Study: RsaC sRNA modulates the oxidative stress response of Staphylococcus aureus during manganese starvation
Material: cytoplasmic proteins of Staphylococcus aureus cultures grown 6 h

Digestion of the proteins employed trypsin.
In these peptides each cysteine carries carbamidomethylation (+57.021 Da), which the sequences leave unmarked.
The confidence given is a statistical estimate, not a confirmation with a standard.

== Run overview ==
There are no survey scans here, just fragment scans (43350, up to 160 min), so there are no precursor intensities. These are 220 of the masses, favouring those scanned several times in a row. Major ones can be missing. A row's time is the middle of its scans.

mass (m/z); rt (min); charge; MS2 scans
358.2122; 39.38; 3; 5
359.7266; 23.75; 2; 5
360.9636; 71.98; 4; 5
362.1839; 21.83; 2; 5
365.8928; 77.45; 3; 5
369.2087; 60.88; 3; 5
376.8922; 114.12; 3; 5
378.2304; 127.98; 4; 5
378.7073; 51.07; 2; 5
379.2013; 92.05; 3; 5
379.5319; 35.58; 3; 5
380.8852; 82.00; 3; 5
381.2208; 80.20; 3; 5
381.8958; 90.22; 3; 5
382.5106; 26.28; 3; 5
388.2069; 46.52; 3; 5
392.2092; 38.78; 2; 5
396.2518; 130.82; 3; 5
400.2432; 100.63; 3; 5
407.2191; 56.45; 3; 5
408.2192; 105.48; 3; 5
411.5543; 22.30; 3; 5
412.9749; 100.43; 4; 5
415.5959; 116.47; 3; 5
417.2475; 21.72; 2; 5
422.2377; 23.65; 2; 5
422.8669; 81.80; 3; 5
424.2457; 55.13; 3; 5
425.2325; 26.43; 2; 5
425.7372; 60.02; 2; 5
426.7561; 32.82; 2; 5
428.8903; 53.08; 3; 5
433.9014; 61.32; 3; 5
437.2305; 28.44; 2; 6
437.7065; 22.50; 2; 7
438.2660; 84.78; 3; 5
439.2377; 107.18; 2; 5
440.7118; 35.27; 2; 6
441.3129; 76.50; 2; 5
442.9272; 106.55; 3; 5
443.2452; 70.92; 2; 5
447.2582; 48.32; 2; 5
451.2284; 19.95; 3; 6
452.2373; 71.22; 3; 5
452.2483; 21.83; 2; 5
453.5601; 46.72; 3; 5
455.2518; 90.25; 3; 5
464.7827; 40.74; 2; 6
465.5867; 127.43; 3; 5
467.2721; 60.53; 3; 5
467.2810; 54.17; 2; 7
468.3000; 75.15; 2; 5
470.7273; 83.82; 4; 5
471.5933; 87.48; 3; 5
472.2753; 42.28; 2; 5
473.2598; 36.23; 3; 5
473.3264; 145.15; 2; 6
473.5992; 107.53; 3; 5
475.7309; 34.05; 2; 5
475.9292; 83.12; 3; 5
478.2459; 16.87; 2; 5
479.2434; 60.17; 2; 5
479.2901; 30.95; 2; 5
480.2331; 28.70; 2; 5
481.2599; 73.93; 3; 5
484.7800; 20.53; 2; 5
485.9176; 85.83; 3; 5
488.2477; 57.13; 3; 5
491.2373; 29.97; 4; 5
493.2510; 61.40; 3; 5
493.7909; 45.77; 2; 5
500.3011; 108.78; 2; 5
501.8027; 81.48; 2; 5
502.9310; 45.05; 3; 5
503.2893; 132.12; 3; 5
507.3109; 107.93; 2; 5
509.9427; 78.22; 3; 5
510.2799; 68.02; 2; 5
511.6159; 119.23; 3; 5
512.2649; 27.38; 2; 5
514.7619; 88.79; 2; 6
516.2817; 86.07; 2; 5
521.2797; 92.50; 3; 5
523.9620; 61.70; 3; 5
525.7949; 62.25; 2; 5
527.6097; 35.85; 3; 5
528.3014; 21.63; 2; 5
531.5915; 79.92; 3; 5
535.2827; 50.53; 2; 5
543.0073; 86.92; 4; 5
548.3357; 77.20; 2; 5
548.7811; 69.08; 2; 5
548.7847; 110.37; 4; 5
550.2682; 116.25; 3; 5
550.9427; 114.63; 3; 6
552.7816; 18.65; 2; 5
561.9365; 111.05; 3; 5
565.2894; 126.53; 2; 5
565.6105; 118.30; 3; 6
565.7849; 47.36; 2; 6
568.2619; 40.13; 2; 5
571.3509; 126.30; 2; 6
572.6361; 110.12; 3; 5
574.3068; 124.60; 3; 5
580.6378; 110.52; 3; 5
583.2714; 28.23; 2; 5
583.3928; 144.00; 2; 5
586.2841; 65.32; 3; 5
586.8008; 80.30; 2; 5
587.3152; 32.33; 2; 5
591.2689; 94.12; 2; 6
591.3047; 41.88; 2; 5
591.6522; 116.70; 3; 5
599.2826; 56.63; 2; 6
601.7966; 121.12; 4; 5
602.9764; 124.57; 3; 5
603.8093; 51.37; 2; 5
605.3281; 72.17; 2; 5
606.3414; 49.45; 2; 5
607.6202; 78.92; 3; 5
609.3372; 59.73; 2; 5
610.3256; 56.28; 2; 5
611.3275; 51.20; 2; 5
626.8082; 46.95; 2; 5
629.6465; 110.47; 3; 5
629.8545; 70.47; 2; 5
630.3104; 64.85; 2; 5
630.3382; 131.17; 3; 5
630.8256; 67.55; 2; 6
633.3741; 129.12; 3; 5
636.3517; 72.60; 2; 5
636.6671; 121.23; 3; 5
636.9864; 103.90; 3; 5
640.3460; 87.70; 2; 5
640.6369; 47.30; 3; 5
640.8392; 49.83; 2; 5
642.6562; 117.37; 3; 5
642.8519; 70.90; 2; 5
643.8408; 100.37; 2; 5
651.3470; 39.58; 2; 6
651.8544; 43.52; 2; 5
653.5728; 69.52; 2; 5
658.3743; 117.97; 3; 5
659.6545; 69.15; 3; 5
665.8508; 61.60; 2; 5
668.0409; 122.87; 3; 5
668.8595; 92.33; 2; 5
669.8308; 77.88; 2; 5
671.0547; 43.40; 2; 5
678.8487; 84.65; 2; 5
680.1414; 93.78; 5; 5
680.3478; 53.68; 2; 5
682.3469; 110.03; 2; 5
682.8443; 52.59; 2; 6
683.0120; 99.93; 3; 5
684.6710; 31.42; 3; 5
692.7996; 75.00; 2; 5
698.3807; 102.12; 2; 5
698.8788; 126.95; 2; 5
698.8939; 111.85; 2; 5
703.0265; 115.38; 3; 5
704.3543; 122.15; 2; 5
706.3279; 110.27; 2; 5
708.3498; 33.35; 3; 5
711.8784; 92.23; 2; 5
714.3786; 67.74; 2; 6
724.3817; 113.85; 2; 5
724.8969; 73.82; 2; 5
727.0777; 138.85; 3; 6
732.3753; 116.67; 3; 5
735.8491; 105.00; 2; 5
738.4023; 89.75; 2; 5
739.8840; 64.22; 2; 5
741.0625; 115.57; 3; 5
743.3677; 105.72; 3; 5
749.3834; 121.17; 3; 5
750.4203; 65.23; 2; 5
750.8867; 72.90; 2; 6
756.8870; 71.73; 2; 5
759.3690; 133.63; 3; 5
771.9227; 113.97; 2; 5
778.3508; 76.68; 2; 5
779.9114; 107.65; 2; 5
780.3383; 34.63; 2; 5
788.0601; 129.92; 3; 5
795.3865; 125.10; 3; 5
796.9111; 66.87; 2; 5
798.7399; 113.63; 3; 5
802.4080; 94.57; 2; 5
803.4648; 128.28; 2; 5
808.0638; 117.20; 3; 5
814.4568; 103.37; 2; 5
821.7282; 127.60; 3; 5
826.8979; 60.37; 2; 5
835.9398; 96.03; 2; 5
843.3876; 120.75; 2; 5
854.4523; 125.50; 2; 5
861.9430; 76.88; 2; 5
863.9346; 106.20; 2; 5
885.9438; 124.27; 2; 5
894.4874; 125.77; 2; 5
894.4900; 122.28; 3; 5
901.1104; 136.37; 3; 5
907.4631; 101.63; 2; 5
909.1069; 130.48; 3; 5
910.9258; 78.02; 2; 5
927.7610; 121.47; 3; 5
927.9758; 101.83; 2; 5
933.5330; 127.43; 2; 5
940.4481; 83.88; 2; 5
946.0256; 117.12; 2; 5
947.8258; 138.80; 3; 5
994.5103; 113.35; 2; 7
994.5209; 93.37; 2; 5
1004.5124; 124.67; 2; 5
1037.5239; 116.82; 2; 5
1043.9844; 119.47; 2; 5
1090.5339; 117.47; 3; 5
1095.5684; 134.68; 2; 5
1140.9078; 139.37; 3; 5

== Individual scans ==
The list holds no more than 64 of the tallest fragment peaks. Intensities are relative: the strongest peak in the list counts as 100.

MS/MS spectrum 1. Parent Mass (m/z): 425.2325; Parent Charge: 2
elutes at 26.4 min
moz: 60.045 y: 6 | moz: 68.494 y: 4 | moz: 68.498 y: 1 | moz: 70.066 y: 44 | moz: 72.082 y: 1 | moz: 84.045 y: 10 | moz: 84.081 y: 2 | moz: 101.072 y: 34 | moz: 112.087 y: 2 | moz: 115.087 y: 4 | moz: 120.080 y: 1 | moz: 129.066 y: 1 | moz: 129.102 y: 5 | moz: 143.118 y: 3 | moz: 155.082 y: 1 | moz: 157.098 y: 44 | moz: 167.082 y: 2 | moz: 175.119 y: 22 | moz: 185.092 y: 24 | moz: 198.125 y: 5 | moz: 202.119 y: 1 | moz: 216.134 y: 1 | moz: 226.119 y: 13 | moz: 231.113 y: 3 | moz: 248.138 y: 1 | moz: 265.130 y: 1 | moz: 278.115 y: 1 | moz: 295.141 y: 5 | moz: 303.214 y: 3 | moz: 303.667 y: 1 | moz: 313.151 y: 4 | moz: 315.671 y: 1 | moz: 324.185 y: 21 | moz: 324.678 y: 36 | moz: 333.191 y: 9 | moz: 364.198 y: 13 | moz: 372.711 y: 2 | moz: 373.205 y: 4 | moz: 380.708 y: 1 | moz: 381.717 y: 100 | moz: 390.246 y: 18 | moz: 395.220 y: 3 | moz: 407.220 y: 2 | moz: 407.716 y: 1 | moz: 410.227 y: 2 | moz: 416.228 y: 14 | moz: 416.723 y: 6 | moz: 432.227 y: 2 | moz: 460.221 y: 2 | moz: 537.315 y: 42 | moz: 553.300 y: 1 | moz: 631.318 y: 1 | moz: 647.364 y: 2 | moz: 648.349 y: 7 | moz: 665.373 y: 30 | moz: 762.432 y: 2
Peak assignments: 175.119 [y1 +R], 303.214 [y2 +K], 390.246 [y3 +S], 537.315 [y4 +F], 665.373 [y5 +Q], 333.191 [y5 2+], 762.432 [y6 +P], 381.717 [y6 2+], 185.092 [b2 +SP], 313.151 [b3 +Q], 460.221 [b4 +F], 647.364 [y5-H2O], 648.349 [y5-NH3], 324.185 [y5-H2O 2+], 324.678 [y5-NH3 2+], 372.711 [y6-H2O 2+], 373.205 [y6-NH3 2+], 167.082 [b2-H2O], 295.141 [b3-H2O], 60.045 [a1], 157.098 [a2], 432.227 [a4], 416.228 [precursor-H2O 2+], 416.723 [precursor-NH3 2+], 198.125 [int PQ-CO], 216.134 [int SK], 226.119 [int PQ], 70.066 [imm P], 84.045 [imm Q-NH3], 84.081 [imm K-NH3], 101.072 [imm Q], 112.087 [imm R-NH3], 120.080 [imm F]
Interpretation: SPQFSKR
Posterior probability: 0.99

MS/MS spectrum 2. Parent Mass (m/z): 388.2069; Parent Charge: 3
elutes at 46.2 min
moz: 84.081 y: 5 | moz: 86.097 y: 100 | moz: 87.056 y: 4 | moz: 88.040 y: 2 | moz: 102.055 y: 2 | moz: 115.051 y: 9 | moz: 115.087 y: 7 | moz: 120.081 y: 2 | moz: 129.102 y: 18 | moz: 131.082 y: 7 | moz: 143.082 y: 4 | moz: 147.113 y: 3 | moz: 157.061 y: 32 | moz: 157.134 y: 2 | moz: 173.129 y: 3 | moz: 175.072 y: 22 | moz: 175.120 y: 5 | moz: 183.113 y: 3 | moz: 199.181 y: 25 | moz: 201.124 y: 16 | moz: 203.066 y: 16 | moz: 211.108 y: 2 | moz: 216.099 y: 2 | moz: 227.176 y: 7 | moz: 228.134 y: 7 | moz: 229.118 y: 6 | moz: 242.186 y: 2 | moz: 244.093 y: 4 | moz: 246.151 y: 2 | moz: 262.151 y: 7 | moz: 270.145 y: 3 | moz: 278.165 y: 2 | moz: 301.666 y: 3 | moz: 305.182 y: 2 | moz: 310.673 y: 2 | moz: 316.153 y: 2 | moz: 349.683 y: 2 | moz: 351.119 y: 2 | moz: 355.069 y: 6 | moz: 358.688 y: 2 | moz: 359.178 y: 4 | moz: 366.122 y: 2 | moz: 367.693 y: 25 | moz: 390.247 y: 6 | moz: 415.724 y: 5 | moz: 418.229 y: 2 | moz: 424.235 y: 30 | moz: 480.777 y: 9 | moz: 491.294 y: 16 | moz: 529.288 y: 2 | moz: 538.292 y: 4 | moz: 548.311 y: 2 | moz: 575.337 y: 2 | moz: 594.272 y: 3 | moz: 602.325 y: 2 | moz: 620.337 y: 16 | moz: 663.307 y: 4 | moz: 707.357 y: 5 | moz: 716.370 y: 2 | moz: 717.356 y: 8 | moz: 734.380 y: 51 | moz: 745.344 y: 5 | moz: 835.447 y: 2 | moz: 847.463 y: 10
Peak assignments: 175.120 [y1 +R], 262.151 [y2 +S], 390.247 [y3 +K], 491.294 [y4 +T], 246.151 [y4 2+], 620.337 [y5 +E], 310.673 [y5 2+], 734.380 [y6 +N], 367.693 [y6 2+], 847.463 [y7 +I], 424.235 [y7 2+], 480.777 [y8 2+ +I], 538.292 [y9 2+ +D], 203.066 [b2 +SD], 316.153 [b3 +I], 602.325 [y5-H2O], 301.666 [y5-H2O 2+], 716.370 [y6-H2O], 717.356 [y6-NH3], 358.688 [y6-H2O 2+], 359.178 [y6-NH3 2+], 415.724 [y7-NH3 2+], 529.288 [y9-H2O 2+], 175.072 [a2], 199.181 [int II-CO], 201.124 [int DI-CO], 216.099 [int NE-CO], 227.176 [int II], 228.134 [int IN], 229.118 [int DI], 244.093 [int NE], 84.081 [imm K-NH3], 86.097 [imm L/I], 87.056 [imm N], 88.040 [imm D], 102.055 [imm E]
Interpretation: SDIINETKSR
Posterior probability: 0.99

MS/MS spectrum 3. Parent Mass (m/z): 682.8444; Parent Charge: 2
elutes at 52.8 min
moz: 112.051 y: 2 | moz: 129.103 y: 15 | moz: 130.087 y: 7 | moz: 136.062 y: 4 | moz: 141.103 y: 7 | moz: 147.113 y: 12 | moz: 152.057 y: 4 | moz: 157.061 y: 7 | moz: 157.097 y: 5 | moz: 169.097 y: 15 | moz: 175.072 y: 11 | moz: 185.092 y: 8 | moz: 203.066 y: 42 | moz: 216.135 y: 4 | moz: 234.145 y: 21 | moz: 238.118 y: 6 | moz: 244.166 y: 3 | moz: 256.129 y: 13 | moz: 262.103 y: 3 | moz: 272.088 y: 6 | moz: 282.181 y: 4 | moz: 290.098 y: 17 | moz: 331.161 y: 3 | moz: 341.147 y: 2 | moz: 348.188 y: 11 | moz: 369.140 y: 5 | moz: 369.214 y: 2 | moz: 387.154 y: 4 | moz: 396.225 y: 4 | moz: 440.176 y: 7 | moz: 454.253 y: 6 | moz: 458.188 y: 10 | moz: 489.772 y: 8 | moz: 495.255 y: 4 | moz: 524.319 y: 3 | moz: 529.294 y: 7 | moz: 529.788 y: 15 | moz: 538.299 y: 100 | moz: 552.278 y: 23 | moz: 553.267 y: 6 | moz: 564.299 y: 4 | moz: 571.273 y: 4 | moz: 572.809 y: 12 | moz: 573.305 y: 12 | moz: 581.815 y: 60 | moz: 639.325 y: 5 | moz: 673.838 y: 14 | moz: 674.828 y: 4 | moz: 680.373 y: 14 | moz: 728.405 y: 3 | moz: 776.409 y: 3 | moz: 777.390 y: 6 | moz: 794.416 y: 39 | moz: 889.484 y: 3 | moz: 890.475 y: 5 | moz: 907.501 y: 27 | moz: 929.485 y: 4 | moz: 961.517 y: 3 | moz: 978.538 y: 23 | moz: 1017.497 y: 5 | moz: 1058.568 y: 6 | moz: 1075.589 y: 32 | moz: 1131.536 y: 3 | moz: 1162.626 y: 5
Peak assignments: 147.113 [y1 +K], 234.145 [y2 +S], 348.188 [y3 +N], 495.255 [y4 +F], 552.278 [y5 +G], 680.373 [y6 +K], 794.416 [y7 +N], 907.501 [y8 +L], 454.253 [y8 2+], 978.538 [y9 +A], 489.772 [y9 2+], 1075.589 [y10 +P], 538.299 [y10 2+], 1162.626 [y11 +S], 581.815 [y11 2+], 639.325 [y12 2+ +D], 203.066 [b2 +SD], 290.098 [b3 +S], 387.154 [b4 +P], 458.188 [b5 +A], 571.273 [b6 +L], 1017.497 [b10], 1131.536 [b11 +N], 129.103 [y1-H2O], 130.087 [y1-NH3], 216.135 [y2-H2O], 331.161 [y3-NH3], 776.409 [y7-H2O], 777.390 [y7-NH3], 889.484 [y8-H2O], 890.475 [y8-NH3], 961.517 [y9-NH3], 1058.568 [y10-NH3], 529.294 [y10-H2O 2+], 529.788 [y10-NH3 2+], 572.809 [y11-H2O 2+], 573.305 [y11-NH3 2+], 272.088 [b3-H2O], 369.140 [b4-H2O], 440.176 [b5-H2O], 553.267 [b6-H2O], 175.072 [a2], 262.103 [a3], 673.838 [precursor-H2O 2+], 141.103 [int PA-CO], 157.097 [int SP-CO], 169.097 [int PA], 185.092 [int SP], 238.118 [int SPA-H2O], 256.129 [int SPA], 282.181 [int PAL], 369.214 [int SPAL], 396.225 [int PALN], 524.319 [int PALNK]
Interpretation: SDSPALNKGFNSK
Posterior probability: 0.99

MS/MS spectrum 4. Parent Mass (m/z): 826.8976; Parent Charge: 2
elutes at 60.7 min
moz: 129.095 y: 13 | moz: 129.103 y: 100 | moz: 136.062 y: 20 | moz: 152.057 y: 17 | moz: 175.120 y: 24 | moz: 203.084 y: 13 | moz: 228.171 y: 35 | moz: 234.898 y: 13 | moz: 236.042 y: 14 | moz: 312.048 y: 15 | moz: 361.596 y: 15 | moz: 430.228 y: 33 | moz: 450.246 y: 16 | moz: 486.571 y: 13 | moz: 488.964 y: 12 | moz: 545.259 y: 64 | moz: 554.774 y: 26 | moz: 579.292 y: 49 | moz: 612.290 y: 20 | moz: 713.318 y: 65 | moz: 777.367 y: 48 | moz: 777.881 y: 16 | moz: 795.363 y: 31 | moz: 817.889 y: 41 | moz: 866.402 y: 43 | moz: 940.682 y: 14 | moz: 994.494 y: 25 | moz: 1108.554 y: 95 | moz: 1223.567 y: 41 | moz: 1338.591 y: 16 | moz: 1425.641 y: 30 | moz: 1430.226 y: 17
Peak assignments: 175.120 [y1 +R], 450.246 [y3 +FQ], 579.292 [y4 +E], 795.363 [y6 +TD], 866.402 [y7 +A], 994.494 [y8 +K], 1108.554 [y9 +N], 554.774 [y9 2+], 1223.567 [y10 +N[Deamidated]], 612.290 [y10 2+], 1338.591 [y11 +D], 1425.641 [y12 +S], 713.318 [y12 2+], 777.367 [y13 2+ +K], 228.171 [b2 +VK], 430.228 [b4 +SD], 545.259 [b5 +N[Deamidated]], 817.889 [precursor-H2O 2+]
Interpretation: VKSDN[Deamidated]NKATDEFQR
Posterior probability: 0.98

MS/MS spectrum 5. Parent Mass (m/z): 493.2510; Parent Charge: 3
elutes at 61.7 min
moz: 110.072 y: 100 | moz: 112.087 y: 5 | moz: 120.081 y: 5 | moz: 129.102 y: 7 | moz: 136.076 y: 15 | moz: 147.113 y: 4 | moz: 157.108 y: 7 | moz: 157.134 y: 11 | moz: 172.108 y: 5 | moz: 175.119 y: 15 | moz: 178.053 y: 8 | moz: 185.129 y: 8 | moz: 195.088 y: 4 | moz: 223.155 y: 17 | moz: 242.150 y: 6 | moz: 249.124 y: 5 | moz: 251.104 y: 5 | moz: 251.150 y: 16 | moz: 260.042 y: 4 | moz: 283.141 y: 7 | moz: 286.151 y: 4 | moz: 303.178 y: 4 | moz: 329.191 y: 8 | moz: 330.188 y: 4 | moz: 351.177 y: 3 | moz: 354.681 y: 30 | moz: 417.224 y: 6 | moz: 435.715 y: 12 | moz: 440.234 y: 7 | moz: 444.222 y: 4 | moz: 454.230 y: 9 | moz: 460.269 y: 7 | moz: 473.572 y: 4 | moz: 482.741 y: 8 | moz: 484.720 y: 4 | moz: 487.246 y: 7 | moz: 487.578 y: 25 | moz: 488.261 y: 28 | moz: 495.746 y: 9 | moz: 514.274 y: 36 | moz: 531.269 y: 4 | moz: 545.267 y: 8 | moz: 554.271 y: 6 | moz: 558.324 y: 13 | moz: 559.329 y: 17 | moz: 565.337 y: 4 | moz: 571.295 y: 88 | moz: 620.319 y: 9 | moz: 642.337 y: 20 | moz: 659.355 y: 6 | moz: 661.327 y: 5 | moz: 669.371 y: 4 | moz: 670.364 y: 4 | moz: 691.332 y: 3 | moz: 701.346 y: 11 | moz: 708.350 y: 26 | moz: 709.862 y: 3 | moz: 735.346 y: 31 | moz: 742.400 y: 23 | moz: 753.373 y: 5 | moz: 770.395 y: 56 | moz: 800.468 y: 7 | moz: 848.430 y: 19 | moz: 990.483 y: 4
Peak assignments: 175.119 [y1 +R], 303.178 [y2 +Q], 514.274 [y4 +PN], 571.295 [y5 +G], 286.151 [y5 2+], 708.350 [y6 +H], 354.681 [y6 2+], 990.483 [y9 +PGQ], 495.746 [y9 2+], 661.327 [y12 2+ +PYA], 417.224 [b3 +RPY], 488.261 [b4 +A], 642.337 [b6 +PG], 770.395 [b7 +Q], 454.230 [b8 2+ +H], 482.741 [b9 2+ +G], 531.269 [b10 2+ +P], 157.108 [y1-H2O], 249.124 [y4-NH3 2+], 554.271 [y5-NH3], 691.332 [y6-NH3], 753.373 [b7-NH3], 460.269 [a4], 742.400 [a7], 487.246 [precursor-H2O 3+], 487.578 [precursor-NH3 3+], 195.088 [int HG], 283.141 [int PGQ], 110.072 [imm H], 112.087 [imm R-NH3], 136.076 [imm Y]
Interpretation: RPYAPGQHGPNQR
Posterior probability: 0.99

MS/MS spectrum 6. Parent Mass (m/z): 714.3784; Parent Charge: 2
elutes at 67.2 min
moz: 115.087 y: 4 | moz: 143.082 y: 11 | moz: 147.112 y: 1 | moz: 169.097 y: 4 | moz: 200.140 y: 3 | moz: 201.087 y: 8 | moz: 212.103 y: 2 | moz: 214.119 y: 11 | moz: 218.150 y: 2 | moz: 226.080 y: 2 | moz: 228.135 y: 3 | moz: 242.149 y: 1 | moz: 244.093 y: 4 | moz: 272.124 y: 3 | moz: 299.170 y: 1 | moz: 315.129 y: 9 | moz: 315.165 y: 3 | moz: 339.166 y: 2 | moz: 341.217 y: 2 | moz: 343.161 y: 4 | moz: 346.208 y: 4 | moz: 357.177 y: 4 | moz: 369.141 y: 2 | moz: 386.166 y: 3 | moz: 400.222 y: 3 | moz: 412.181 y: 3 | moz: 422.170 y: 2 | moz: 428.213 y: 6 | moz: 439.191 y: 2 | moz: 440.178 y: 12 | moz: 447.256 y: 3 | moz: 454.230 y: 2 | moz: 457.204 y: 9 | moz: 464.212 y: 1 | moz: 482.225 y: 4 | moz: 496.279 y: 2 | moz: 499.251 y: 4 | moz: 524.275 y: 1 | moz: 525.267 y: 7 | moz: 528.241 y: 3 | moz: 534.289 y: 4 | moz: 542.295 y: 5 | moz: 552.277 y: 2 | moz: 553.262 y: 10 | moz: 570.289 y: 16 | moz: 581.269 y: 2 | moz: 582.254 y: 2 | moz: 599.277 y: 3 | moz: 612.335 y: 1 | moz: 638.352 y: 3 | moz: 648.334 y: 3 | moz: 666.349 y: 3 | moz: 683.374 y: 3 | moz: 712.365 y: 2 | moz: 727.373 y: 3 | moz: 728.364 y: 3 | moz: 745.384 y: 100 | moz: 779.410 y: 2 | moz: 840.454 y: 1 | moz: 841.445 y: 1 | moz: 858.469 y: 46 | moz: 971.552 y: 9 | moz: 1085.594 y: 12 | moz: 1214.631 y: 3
Peak assignments: 147.112 [y1 +K], 218.150 [y2 +A], 346.208 [y4 +GA], 447.256 [y5 +T], 534.289 [y6 +S], 648.334 [y7 +N], 745.384 [y8 +P], 858.469 [y9 +I], 971.552 [y10 +I], 1085.594 [y11 +N], 1214.631 [y12 +E], 143.082 [b2 +AA], 214.119 [b3 +A], 343.161 [b4 +E], 457.204 [b5 +N], 570.289 [b6 +I], 683.374 [b7 +I], 200.140 [y2-H2O], 727.373 [y8-H2O], 728.364 [y8-NH3], 840.454 [y9-H2O], 841.445 [y9-NH3], 439.191 [b5-H2O], 440.178 [b5-NH3], 552.277 [b6-H2O], 553.262 [b6-NH3], 666.349 [b7-NH3], 115.087 [a2], 315.165 [a4], 542.295 [a6], 201.087 [int AE], 212.103 [int PN], 226.080 [int EN-H2O], 228.135 [int NI], 244.093 [int EN], 272.124 [int AAE], 315.129 [int AEN], 339.166 [int ENI-H2O], 341.217 [int NII], 357.177 [int ENI], 386.166 [int AAEN], 428.213 [int AENI], 528.241 [int PNSTGA]
Interpretation: AAAENIIPNSTGAAK
Posterior probability: 0.99

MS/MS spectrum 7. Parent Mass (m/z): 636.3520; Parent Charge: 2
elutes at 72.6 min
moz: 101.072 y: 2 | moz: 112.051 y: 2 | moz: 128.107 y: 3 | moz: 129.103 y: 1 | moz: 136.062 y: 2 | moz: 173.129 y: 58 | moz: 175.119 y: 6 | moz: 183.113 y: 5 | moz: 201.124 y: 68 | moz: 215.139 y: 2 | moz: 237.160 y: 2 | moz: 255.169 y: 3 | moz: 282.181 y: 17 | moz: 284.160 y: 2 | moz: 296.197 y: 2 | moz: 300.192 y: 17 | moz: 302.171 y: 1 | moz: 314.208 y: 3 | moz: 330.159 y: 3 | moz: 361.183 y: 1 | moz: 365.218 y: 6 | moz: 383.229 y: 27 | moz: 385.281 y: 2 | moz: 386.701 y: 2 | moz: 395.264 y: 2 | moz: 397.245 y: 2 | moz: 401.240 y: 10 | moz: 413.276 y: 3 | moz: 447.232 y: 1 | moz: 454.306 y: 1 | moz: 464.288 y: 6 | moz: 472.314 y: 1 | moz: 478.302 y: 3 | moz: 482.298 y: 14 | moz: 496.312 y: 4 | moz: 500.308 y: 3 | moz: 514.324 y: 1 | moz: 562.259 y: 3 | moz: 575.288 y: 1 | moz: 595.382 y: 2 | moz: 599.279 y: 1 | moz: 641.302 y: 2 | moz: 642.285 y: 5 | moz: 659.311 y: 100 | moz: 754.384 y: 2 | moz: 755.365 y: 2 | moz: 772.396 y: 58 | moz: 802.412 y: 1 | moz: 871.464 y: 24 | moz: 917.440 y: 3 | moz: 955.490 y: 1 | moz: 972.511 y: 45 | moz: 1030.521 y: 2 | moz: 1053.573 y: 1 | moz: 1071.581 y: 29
Peak assignments: 175.119 [y1 +R], 361.183 [y3 +GE], 562.259 [y5 +SN], 659.311 [y6 +P], 330.159 [y6 2+], 772.396 [y7 +L], 386.701 [y7 2+], 871.464 [y8 +V], 972.511 [y9 +T], 1071.581 [y10 +V], 201.124 [b2 +TV], 300.192 [b3 +V], 401.240 [b4 +T], 500.308 [b5 +V], 641.302 [y6-H2O], 642.285 [y6-NH3], 754.384 [y7-H2O], 755.365 [y7-NH3], 955.490 [y9-NH3], 1053.573 [y10-H2O], 183.113 [b2-H2O], 282.181 [b3-H2O], 383.229 [b4-H2O], 482.298 [b5-H2O], 595.382 [b6-H2O], 173.129 [a2], 472.314 [a5], 296.197 [int TVL-H2O], 314.208 [int TVL], 397.245 [int VLPS], 413.276 [int VTVL]
Interpretation: TVVTVLPSNGER
Posterior probability: 0.99

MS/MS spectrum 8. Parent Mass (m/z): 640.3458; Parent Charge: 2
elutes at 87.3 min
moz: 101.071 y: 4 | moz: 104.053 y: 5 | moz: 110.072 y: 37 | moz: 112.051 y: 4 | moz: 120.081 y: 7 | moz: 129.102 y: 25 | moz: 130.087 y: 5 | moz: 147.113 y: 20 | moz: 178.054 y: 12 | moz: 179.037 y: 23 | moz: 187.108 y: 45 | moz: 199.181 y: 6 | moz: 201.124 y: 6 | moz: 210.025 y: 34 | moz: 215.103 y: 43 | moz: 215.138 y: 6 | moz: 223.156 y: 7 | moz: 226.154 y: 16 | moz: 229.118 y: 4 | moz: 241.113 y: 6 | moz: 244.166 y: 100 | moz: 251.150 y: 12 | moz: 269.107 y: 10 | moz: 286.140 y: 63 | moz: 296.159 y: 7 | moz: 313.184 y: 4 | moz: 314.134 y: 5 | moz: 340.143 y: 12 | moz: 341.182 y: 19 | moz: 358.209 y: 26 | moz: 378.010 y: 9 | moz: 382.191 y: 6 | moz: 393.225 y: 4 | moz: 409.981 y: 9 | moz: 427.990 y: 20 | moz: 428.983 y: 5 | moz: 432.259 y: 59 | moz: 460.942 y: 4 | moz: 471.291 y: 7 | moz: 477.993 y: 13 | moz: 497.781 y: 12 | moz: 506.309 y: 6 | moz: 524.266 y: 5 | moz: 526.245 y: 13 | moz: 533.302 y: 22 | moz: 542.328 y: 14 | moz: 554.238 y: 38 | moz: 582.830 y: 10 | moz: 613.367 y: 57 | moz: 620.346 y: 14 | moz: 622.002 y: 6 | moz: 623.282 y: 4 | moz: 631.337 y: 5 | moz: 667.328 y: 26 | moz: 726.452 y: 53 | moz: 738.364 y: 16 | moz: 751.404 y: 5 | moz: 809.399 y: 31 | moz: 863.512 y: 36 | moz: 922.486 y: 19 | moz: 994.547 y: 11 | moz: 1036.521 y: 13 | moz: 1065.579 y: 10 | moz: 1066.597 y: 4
Peak assignments: 147.113 [y1 +K], 244.166 [y2 +P], 358.209 [y3 +N], 471.291 [y4 +I], 542.328 [y5 +A], 613.367 [y6 +A], 726.452 [y7 +I], 863.512 [y8 +H], 432.259 [y8 2+], 994.547 [y9 +M], 497.781 [y9 2+], 1065.579 [y10 +A], 533.302 [y10 2+], 582.830 [y11 2+ +V], 215.103 [b2 +DV], 286.140 [b3 +A], 554.238 [b5 +MH], 667.328 [b6 +I], 738.364 [b7 +A], 809.399 [b8 +A], 922.486 [b9 +I], 1036.521 [b10 +N], 129.102 [y1-H2O], 130.087 [y1-NH3], 226.154 [y2-H2O], 341.182 [y3-NH3], 187.108 [a2], 526.245 [a5], 631.337 [precursor-H2O 2+], 223.156 [int HI-CO], 241.113 [int MH-CO], 251.150 [int HI], 269.107 [int MH], 340.143 [int AMH], 382.191 [int MHI], 393.225 [int HIAA], 104.053 [imm M], 110.072 [imm H]
Interpretation: DVAMHIAAINPK
Posterior probability: 0.99

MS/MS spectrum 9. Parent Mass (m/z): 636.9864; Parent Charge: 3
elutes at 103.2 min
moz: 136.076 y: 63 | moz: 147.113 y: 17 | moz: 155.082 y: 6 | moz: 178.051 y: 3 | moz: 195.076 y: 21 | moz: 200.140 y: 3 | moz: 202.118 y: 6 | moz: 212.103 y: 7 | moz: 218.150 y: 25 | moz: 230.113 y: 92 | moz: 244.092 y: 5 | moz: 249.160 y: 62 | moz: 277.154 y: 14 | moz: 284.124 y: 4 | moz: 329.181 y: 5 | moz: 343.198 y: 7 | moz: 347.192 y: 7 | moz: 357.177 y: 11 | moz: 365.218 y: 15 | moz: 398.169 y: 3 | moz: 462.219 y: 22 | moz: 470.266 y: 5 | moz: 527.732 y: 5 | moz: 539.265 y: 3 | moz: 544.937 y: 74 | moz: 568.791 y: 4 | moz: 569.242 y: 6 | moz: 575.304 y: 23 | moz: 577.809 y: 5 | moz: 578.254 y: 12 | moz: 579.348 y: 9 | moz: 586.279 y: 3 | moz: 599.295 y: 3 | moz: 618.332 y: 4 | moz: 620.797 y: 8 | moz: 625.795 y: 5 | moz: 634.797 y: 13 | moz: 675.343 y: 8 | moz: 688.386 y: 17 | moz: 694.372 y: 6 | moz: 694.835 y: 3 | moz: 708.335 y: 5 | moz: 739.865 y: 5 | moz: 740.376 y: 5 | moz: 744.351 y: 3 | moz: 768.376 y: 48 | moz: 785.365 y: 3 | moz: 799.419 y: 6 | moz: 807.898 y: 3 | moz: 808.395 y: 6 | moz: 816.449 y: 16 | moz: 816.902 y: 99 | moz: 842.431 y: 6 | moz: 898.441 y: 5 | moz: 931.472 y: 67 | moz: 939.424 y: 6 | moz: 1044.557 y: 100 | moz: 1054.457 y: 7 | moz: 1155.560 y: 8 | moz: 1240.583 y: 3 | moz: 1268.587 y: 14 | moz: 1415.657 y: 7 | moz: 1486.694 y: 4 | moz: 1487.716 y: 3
Peak assignments: 147.113 [y1 +K], 218.150 [y2 +A], 365.218 [y3 +F], 579.348 [y5 +TL], 694.372 [y6 +D], 568.791 [y11 2+], 675.343 [y13 2+ +NV], 739.865 [y14 2+ +E], 768.376 [y15 2+ +G], 816.902 [y16 2+ +P], 544.937 [y16 3+], 898.441 [y17 2+ +Y], 599.295 [y17 3+], 277.154 [b2 +IY], 200.140 [y2-H2O], 807.898 [y16-H2O 2+], 808.395 [y16-NH3 2+], 249.160 [a2], 155.082 [int PG], 244.092 [int EN], 284.124 [int PGE], 398.169 [int PGEN], 136.076 [imm Y]
Interpretation: IYPGENVGRGGDDTLFAK
Posterior probability: 0.99

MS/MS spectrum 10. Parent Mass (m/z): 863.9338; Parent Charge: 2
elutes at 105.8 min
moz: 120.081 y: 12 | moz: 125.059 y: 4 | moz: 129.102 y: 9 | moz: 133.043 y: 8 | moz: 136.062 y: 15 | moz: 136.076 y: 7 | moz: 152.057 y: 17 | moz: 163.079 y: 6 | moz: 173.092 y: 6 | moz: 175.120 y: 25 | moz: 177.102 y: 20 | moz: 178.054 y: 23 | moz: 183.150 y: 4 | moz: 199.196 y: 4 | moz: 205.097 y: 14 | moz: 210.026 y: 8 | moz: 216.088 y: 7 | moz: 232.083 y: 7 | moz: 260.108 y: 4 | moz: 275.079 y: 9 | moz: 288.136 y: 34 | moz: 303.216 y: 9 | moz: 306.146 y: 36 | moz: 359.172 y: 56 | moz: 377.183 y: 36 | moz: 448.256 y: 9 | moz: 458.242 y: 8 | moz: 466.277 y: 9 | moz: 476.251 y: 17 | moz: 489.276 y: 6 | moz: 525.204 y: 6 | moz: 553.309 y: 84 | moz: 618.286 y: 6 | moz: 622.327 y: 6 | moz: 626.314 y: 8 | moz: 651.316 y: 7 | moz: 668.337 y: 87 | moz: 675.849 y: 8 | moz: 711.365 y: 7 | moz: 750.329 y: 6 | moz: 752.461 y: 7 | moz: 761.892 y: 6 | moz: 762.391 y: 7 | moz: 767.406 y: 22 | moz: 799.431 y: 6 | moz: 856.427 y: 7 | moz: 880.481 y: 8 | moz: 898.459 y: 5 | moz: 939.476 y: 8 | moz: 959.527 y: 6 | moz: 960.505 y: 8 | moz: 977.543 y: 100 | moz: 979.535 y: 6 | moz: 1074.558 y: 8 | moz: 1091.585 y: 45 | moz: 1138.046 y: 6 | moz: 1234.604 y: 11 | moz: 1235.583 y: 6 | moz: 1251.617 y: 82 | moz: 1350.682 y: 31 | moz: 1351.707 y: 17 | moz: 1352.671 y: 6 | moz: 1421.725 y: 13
Peak assignments: 175.120 [y1 +R], 303.216 [y2 +K], 466.277 [y3 +Y], 553.309 [y4 +S], 668.337 [y5 +N[Deamidated]], 767.406 [y6 +V], 880.481 [y7 +L], 977.543 [y8 +P], 489.276 [y8 2+], 1091.585 [y9 +N], 1251.617 [y10 +C], 626.314 [y10 2+], 1350.682 [y11 +V], 675.849 [y11 2+], 1421.725 [y12 +A], 711.365 [y12 2+], 761.892 [y13 2+ +T], 205.097 [b2 +GF], 306.146 [b3 +T], 377.183 [b4 +A], 476.251 [b5 +V], 750.329 [b7 +CN], 651.316 [y5-NH3], 959.527 [y8-H2O], 1074.558 [y9-NH3], 288.136 [b3-H2O], 359.172 [b4-H2O], 458.242 [b5-H2O], 177.102 [a2], 448.256 [a5], 173.092 [int TA], 260.108 [int VC], 275.079 [int CN], 120.081 [imm F], 133.043 [imm C(cam)], 136.076 [imm Y], 762.391 [y13 2+ 13C]
Interpretation: GFTAVCNPLVN[Deamidated]SYKR
Posterior probability: 0.99

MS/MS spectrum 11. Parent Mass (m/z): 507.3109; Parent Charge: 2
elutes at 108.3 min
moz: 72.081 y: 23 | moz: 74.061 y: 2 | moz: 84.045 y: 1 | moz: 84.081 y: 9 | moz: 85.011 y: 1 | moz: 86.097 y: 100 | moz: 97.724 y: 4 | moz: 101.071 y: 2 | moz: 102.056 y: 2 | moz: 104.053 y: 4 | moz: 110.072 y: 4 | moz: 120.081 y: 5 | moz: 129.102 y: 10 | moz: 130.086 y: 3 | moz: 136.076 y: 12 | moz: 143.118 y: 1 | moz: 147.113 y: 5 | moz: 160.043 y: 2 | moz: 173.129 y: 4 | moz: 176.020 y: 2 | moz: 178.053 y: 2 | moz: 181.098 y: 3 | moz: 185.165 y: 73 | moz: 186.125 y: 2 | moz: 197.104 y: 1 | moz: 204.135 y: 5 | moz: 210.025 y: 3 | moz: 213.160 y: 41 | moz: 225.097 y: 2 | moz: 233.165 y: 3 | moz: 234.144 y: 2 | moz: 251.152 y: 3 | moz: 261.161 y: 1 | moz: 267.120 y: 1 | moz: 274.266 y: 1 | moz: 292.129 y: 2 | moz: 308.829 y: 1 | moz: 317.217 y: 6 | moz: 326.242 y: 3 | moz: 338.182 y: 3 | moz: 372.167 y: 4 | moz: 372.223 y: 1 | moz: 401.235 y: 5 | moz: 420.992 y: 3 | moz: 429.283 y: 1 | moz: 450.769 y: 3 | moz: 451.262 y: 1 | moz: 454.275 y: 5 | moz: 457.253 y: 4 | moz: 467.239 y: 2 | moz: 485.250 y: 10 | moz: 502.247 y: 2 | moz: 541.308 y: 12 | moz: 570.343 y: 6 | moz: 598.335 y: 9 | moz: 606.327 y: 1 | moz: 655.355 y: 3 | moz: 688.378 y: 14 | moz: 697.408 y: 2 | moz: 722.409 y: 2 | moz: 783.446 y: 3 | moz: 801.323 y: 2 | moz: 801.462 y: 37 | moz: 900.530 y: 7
Peak assignments: 147.113 [y1 +K], 204.135 [y2 +G], 317.217 [y3 +L], 454.275 [y4 +H], 541.308 [y5 +S], 688.378 [y6 +F], 801.462 [y7 +L], 401.235 [y7 2+], 900.530 [y8 +V], 450.769 [y8 2+], 213.160 [b2 +IV], 326.242 [b3 +L], 697.408 [b6 +FSH], 129.102 [y1-H2O], 130.086 [y1-NH3], 186.125 [y2-H2O], 783.446 [y7-H2O], 185.165 [a2], 197.104 [int SH-CO], 225.097 [int SH], 233.165 [int LF-CO], 251.152 [int HL], 261.161 [int LF], 338.182 [int SHL], 372.167 [int FSH], 485.250 [int LFSH], 72.081 [imm V], 84.081 [imm K-NH3], 86.097 [imm L/I], 110.072 [imm H], 120.081 [imm F]
Interpretation: IVLFSHLGK
Posterior probability: 0.99

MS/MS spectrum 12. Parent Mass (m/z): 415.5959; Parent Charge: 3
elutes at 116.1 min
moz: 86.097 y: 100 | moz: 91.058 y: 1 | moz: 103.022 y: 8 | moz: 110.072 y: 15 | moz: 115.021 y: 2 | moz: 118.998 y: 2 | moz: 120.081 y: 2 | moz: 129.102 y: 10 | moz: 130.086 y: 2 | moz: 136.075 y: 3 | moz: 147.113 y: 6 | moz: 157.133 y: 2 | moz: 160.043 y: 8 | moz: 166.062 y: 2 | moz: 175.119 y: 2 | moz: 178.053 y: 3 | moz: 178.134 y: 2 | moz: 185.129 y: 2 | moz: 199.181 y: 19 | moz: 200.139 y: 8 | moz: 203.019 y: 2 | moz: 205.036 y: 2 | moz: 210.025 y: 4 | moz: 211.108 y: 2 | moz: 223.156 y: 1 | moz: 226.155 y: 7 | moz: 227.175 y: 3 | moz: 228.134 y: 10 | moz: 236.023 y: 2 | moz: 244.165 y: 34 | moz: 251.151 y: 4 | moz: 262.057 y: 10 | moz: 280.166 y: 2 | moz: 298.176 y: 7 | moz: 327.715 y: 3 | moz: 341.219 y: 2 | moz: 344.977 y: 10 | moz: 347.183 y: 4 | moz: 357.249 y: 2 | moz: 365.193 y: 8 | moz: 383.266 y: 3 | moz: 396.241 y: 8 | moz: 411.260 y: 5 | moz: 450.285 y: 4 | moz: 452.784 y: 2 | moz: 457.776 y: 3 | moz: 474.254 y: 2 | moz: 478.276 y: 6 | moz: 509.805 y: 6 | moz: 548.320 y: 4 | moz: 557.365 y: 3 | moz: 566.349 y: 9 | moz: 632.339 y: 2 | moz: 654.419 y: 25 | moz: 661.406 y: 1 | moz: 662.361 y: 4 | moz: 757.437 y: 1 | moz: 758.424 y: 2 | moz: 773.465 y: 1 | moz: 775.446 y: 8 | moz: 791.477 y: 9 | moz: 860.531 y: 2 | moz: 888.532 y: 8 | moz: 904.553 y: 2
Peak assignments: 147.113 [y1 +K], 244.165 [y2 +P], 357.249 [y3 +L], 557.365 [y5 +SL], 654.419 [y6 +P], 327.715 [y6 2+], 791.477 [y7 +H], 396.241 [y7 2+], 904.553 [y8 +I], 452.784 [y8 2+], 509.805 [y9 2+ +N], 566.349 [y10 2+ +L], 227.175 [b2 +IL], 341.219 [b3 +N], 775.446 [b7], 888.532 [b8 +L], 129.102 [y1-H2O], 130.086 [y1-NH3], 226.155 [y2-H2O], 773.465 [y7-H2O], 757.437 [b7-H2O], 758.424 [b7-NH3], 199.181 [a2], 860.531 [a8], 200.139 [int LN-CO], 223.156 [int IH-CO], 228.134 [int LN], 251.151 [int IH], 280.166 [int PSL-H2O], 298.176 [int PSL], 365.193 [int NIH], 411.260 [int PSLL], 478.276 [int LNIH], 86.097 [imm L/I], 110.072 [imm H]
Interpretation: ILNIHPSLLPK
Posterior probability: 0.99

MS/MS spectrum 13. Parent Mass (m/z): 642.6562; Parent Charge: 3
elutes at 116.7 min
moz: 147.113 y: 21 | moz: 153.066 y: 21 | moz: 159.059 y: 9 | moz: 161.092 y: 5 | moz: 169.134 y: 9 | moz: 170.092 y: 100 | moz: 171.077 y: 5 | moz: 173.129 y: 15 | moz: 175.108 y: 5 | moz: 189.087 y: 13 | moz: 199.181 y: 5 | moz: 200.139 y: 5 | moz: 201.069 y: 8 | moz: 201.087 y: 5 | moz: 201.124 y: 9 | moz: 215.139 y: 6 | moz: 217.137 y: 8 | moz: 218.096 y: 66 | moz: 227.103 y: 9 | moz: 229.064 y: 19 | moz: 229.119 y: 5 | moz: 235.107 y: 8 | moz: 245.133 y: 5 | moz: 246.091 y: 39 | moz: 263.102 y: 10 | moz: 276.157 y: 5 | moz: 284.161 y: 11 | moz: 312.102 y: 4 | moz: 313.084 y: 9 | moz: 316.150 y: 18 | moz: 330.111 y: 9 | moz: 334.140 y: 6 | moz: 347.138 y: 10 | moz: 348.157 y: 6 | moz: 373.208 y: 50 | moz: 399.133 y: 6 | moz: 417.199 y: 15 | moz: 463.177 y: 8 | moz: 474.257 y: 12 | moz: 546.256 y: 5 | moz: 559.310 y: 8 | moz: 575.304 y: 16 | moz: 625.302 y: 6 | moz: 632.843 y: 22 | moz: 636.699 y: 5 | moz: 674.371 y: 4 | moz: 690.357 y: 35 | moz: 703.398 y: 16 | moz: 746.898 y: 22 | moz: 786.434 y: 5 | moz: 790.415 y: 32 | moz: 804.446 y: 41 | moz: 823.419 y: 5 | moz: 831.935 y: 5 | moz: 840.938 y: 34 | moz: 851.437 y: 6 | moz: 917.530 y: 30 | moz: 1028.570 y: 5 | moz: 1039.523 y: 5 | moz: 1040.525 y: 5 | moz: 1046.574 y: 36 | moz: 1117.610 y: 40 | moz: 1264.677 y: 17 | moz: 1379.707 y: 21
Peak assignments: 147.113 [y1 +K], 276.157 [y2 +E], 373.208 [y3 +P], 474.257 [y4 +T], 575.304 [y5 +T], 703.398 [y6 +K], 804.446 [y7 +T], 917.530 [y8 +I], 1046.574 [y9 +E], 1117.610 [y10 +A], 559.310 [y10 2+], 1264.677 [y11 +F], 632.843 [y11 2+], 1379.707 [y12 +D], 690.357 [y12 2+], 746.898 [y13 2+ +L], 790.415 [y14 2+ +S], 840.938 [y15 2+ +T], 246.091 [b2 +NM], 347.138 [b3 +T], 229.119 [y4-NH3 2+], 786.434 [y7-H2O], 1028.570 [y9-H2O], 831.935 [y15-H2O 2+], 229.064 [b2-NH3], 330.111 [b3-NH3], 218.096 [a2], 161.092 [int TS-CO], 171.077 [int TS-H2O], 173.129 [int SL-CO], 189.087 [int TS], 201.087 [int AE], 201.124 [int SL], 215.139 [int IT], 227.103 [int PE], 235.107 [int DF-CO], 263.102 [int DF], 316.150 [int SLD], 334.140 [int DFA], 348.157 [int FAE], 417.199 [int TSLD]
Interpretation: NMTSLDFAEITKTTPEK
Posterior probability: 0.99

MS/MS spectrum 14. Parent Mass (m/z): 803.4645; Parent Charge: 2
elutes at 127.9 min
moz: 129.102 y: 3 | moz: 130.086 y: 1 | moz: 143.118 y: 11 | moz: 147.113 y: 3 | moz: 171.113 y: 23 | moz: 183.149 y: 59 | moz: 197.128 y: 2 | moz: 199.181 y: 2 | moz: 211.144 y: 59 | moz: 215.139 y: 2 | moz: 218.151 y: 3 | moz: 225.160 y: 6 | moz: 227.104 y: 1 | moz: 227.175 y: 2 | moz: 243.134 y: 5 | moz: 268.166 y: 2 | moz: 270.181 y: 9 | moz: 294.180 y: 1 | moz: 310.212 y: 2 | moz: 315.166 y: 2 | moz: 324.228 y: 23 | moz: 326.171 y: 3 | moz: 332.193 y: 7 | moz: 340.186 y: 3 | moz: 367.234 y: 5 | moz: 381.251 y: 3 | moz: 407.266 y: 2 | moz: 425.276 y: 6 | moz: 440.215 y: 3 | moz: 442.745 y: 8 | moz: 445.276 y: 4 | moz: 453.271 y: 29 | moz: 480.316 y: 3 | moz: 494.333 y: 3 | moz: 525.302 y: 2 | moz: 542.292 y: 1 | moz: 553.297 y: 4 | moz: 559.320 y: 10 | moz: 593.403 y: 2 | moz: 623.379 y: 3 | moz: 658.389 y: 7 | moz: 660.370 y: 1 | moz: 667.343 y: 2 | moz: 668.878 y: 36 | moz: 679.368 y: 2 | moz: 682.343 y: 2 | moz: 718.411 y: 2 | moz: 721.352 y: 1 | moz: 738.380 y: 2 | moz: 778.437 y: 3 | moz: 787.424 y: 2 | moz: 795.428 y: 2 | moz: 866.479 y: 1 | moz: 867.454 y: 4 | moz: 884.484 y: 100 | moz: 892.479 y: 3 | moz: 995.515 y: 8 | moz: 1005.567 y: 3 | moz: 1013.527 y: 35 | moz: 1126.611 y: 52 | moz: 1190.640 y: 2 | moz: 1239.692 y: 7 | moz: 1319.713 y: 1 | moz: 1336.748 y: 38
Peak assignments: 147.113 [y1 +K], 218.151 [y2 +A], 332.193 [y3 +N], 445.276 [y4 +I], 559.320 [y5 +N], 658.389 [y6 +V], 787.424 [y7 +E], 884.484 [y8 +P], 442.745 [y8 2+], 1013.527 [y9 +E], 1126.611 [y10 +I], 1239.692 [y11 +I], 1336.748 [y12 +P], 668.878 [y12 2+], 718.411 [y13 2+ +V], 171.113 [b2 +GL], 270.181 [b3 +V], 367.234 [b4 +P], 480.316 [b5 +I], 593.403 [b6 +I], 129.102 [y1-H2O], 130.086 [y1-NH3], 315.166 [y3-NH3], 542.292 [y5-NH3], 866.479 [y8-H2O], 867.454 [y8-NH3], 995.515 [y9-H2O], 1319.713 [y12-NH3], 660.370 [y12-NH3 2+], 143.118 [a2], 183.149 [int PI-CO], 197.128 [int VP], 199.181 [int II-CO], 211.144 [int PI], 215.139 [int IE-CO], 227.104 [int EP], 227.175 [int II], 243.134 [int IE], 310.212 [int LVP], 324.228 [int PII], 326.171 [int PEV], 340.186 [int IEP], 440.215 [int PEVN], 453.271 [int PIIE], 553.297 [int PEVNI], 667.343 [int PEVNIN], 679.368 [int PIIEPE]
Interpretation: GLVPIIEPEVNINAK
Posterior probability: 0.99

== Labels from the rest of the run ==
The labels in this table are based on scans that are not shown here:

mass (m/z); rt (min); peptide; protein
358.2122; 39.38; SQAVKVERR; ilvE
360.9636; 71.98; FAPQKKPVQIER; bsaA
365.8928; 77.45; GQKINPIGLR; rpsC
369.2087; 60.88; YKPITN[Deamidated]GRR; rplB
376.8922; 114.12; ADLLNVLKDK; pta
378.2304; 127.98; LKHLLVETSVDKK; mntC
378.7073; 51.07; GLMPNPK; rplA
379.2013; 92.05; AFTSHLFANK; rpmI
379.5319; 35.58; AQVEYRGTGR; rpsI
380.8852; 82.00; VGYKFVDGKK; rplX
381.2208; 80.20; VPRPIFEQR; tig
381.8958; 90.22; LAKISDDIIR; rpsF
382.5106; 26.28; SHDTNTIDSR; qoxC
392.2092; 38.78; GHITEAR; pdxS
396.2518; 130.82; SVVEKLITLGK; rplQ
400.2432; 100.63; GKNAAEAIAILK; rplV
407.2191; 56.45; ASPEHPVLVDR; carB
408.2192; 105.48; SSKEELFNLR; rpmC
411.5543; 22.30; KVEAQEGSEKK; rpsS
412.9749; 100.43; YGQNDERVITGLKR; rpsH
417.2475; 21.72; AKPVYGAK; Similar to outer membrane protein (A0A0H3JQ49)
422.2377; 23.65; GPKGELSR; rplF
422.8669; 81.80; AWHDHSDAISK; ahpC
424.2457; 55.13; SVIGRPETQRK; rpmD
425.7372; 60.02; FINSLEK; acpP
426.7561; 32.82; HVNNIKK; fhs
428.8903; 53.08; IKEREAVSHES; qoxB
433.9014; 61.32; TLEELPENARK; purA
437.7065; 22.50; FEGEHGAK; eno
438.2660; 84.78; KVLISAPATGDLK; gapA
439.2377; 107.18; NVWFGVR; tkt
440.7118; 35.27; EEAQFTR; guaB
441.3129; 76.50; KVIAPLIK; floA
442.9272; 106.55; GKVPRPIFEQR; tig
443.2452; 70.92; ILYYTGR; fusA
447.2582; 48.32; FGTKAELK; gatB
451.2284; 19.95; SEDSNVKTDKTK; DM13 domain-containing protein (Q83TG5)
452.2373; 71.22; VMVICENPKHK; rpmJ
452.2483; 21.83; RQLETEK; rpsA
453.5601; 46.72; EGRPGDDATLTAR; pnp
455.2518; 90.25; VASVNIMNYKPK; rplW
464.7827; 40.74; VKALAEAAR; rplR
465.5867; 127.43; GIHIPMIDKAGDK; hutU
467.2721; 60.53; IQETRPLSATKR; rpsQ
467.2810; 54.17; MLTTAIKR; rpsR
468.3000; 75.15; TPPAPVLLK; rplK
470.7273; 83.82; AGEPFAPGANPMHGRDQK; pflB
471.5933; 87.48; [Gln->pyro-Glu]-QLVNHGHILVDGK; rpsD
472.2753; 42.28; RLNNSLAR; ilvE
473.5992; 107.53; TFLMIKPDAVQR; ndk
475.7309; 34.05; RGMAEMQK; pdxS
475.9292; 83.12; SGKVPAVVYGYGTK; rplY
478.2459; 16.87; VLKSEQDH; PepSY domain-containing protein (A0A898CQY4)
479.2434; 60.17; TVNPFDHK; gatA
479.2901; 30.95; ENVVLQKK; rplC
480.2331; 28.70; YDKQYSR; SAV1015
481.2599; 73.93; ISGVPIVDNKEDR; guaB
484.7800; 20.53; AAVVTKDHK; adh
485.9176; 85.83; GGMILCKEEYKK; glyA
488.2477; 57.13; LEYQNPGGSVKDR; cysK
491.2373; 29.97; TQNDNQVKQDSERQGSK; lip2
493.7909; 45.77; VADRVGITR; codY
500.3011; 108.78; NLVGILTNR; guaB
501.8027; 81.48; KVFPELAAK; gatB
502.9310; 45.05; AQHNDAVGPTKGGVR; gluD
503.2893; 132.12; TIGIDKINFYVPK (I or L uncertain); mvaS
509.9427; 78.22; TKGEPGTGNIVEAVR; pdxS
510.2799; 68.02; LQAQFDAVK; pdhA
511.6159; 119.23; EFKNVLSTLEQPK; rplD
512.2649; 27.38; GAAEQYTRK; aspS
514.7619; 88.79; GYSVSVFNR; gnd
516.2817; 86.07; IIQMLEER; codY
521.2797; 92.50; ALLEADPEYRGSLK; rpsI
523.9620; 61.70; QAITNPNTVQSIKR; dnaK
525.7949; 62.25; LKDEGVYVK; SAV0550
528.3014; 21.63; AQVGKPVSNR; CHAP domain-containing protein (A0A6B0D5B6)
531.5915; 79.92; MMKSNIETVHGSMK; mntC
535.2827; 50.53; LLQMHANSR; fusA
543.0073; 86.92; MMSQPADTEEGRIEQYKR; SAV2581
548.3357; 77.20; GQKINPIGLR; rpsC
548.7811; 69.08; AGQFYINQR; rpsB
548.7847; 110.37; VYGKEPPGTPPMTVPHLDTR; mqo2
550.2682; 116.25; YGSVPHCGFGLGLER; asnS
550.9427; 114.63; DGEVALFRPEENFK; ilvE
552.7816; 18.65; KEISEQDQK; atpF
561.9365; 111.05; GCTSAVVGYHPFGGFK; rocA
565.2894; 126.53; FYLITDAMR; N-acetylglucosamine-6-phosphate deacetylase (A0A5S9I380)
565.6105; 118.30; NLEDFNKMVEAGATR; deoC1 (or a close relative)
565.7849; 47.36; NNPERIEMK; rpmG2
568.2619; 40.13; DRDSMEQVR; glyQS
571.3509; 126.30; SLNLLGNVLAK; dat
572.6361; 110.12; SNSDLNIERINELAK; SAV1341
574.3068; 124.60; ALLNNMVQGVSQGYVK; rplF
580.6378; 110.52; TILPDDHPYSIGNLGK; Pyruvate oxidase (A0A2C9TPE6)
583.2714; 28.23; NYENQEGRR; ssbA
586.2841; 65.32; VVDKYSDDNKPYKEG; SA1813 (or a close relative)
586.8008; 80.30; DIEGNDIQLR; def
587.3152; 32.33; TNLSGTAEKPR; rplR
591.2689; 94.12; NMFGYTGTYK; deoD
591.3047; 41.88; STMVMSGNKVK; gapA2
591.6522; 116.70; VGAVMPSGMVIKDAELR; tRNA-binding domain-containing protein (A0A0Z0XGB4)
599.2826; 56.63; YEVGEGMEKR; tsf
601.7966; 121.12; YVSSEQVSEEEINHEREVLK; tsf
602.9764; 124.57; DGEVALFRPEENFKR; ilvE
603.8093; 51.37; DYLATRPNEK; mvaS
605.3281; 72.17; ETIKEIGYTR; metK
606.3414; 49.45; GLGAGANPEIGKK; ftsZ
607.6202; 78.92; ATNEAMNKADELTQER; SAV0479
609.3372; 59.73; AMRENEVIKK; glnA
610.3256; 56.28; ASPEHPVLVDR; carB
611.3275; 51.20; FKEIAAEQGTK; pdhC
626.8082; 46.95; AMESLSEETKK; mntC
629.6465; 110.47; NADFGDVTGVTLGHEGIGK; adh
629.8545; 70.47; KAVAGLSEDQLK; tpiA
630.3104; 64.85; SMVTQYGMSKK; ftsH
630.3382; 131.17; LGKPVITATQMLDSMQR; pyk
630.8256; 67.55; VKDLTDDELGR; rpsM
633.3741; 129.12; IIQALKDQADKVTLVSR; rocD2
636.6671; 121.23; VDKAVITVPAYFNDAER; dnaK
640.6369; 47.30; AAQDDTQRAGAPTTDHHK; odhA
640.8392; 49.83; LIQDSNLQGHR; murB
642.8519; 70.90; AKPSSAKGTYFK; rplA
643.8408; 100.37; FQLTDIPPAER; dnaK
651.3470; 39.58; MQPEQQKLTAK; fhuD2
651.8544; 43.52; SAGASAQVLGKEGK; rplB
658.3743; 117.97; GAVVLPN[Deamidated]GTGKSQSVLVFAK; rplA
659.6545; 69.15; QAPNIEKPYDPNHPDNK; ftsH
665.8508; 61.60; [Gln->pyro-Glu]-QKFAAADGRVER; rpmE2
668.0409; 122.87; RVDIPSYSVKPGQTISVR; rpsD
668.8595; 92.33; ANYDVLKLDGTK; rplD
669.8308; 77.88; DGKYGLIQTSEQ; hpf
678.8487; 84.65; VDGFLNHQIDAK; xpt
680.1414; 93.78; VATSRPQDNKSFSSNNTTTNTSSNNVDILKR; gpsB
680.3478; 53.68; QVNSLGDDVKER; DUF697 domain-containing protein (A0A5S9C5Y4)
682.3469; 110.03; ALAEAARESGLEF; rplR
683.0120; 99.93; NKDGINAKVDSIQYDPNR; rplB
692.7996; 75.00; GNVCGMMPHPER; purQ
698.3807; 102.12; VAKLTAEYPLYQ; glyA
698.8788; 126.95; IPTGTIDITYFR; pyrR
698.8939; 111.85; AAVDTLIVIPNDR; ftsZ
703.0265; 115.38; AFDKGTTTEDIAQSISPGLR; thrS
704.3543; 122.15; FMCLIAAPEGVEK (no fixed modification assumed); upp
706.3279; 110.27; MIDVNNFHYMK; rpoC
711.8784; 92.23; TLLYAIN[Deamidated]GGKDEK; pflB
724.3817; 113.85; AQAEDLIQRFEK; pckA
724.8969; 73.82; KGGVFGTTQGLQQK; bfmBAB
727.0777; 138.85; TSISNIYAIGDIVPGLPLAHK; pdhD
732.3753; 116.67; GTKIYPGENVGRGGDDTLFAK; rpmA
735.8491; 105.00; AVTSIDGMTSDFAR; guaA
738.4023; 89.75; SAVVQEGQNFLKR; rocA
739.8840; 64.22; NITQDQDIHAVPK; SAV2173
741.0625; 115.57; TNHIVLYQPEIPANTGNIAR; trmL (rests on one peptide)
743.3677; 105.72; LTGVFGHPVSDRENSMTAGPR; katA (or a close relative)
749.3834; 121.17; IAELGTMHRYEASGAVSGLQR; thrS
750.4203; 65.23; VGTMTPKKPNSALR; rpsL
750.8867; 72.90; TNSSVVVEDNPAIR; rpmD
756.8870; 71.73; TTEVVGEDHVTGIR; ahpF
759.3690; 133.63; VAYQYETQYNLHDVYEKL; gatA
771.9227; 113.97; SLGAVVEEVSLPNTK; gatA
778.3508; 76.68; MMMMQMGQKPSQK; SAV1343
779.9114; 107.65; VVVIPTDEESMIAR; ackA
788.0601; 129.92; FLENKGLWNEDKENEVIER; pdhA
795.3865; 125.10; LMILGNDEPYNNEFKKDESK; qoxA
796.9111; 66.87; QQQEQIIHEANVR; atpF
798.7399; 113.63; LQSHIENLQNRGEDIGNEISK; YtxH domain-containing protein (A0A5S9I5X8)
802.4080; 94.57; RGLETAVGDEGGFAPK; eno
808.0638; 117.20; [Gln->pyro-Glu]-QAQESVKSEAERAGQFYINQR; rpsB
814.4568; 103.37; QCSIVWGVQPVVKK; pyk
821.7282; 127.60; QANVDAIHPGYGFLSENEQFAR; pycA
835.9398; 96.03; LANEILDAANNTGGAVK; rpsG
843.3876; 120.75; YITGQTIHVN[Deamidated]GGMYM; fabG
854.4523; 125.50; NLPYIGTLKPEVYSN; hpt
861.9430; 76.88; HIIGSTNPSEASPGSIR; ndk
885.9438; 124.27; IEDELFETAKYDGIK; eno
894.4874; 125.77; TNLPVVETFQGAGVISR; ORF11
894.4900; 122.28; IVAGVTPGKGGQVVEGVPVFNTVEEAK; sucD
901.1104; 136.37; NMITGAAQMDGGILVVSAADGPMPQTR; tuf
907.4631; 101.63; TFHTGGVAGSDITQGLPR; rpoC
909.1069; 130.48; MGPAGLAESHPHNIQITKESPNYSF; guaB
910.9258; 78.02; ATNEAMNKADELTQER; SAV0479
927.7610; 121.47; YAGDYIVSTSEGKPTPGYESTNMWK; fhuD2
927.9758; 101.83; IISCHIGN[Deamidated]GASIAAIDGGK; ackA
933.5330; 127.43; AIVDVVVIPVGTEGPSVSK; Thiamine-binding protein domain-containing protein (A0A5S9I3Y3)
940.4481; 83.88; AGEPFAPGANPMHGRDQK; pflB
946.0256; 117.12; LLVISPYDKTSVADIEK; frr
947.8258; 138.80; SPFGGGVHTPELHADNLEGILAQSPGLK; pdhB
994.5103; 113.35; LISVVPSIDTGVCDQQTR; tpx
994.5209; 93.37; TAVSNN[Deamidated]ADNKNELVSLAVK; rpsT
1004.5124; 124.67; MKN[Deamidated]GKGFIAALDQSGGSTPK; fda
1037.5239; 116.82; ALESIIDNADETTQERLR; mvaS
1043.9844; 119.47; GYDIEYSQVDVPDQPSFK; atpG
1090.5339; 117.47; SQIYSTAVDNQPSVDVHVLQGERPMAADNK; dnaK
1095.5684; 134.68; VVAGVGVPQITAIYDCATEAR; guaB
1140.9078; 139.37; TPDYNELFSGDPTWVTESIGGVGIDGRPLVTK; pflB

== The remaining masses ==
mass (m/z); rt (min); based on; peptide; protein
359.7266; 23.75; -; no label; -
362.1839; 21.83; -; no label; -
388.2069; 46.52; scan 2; SDIINETKSR; frr
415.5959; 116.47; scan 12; ILNIHPSLLPK; purN
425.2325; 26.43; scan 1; SPQFSKR; rpsI
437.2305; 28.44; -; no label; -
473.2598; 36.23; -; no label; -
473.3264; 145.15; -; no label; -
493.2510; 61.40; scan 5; RPYAPGQHGPNQR; rpsD
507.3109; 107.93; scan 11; IVLFSHLGK; pgk
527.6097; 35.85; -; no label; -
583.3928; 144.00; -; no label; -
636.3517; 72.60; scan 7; TVVTVLPSNGER; cysK
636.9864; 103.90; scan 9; IYPGENVGRGGDDTLFAK; rpmA
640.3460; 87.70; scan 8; DVAMHIAAINPK; tsf
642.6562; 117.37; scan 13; NMTSLDFAEITKTTPEK; rplB
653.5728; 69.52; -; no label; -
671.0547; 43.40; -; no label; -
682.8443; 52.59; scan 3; SDSPALNKGFNSK; rpsL
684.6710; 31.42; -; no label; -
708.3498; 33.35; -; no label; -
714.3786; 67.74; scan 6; AAAENIIPNSTGAAK; gapA
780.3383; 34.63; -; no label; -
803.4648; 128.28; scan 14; GLVPIIEPEVNINAK; fda
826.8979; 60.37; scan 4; VKSDN[Deamidated]NKATDEFQR; rpsF
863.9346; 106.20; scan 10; GFTAVCNPLVN[Deamidated]SYKR; glnA

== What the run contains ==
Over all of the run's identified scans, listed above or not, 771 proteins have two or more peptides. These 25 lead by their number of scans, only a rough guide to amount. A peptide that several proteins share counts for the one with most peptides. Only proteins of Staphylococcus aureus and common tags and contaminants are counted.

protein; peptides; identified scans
Elongation factor Tu (tuf, P64028); 58; 528
Formate acetyltransferase (pflB, Q99WZ7); 61; 482
Elongation factor G (fusA, P68790); 63; 404
Probable malate:quinone oxidoreductase 2 (mqo2, P65424); 45; 368
Transketolase (tkt, P66962); 48; 320
Enolase (eno, O69174); 34; 315
DNA-directed RNA polymerase subunit beta' (rpoC, P60284); 69; 309
Cysteine synthase (cysK, P63870); 38; 299
Pyruvate kinase (pyk, Q99TG5); 46; 294
Chaperone protein DnaK (dnaK, P64407); 46; 292
Inosine-5'-monophosphate dehydrogenase (guaB, P65169); 44; 283
Pyruvate dehydrogenase E1 component subunit alpha (pdhA, P60089); 21; 277
DNA-directed RNA polymerase subunit beta (rpoB, Q932F8); 67; 274
Glyceraldehyde-3-phosphate dehydrogenase (gapA, P0A038); 35; 265
Dihydrolipoyl dehydrogenase (pdhD, P0A0E8); 33; 252
6-phosphogluconate dehydrogenase, decarboxylating (gnd, P63334); 34; 246
Alkaline shock protein 23 (asp23, P0A0P8); 22; 243
Elongation factor Ts (tsf, P64054); 32; 231
Glutamine synthetase (glnA, P0A040); 41; 223
Succinate--CoA ligase [ADP-forming] subunit alpha (sucD, P66866); 28; 219
Succinate--CoA ligase [ADP-forming] subunit beta (sucC, P66871); 36; 208
Fructose-bisphosphate aldolase class 1 (fda, P67472); 37; 207
Formate--tetrahydrofolate ligase (fhs, Q99TD2); 41; 195
Large ribosomal subunit protein uL2 (rplB, P60431); 23; 190
MntC (mntC, Q8VQS9); 24; 185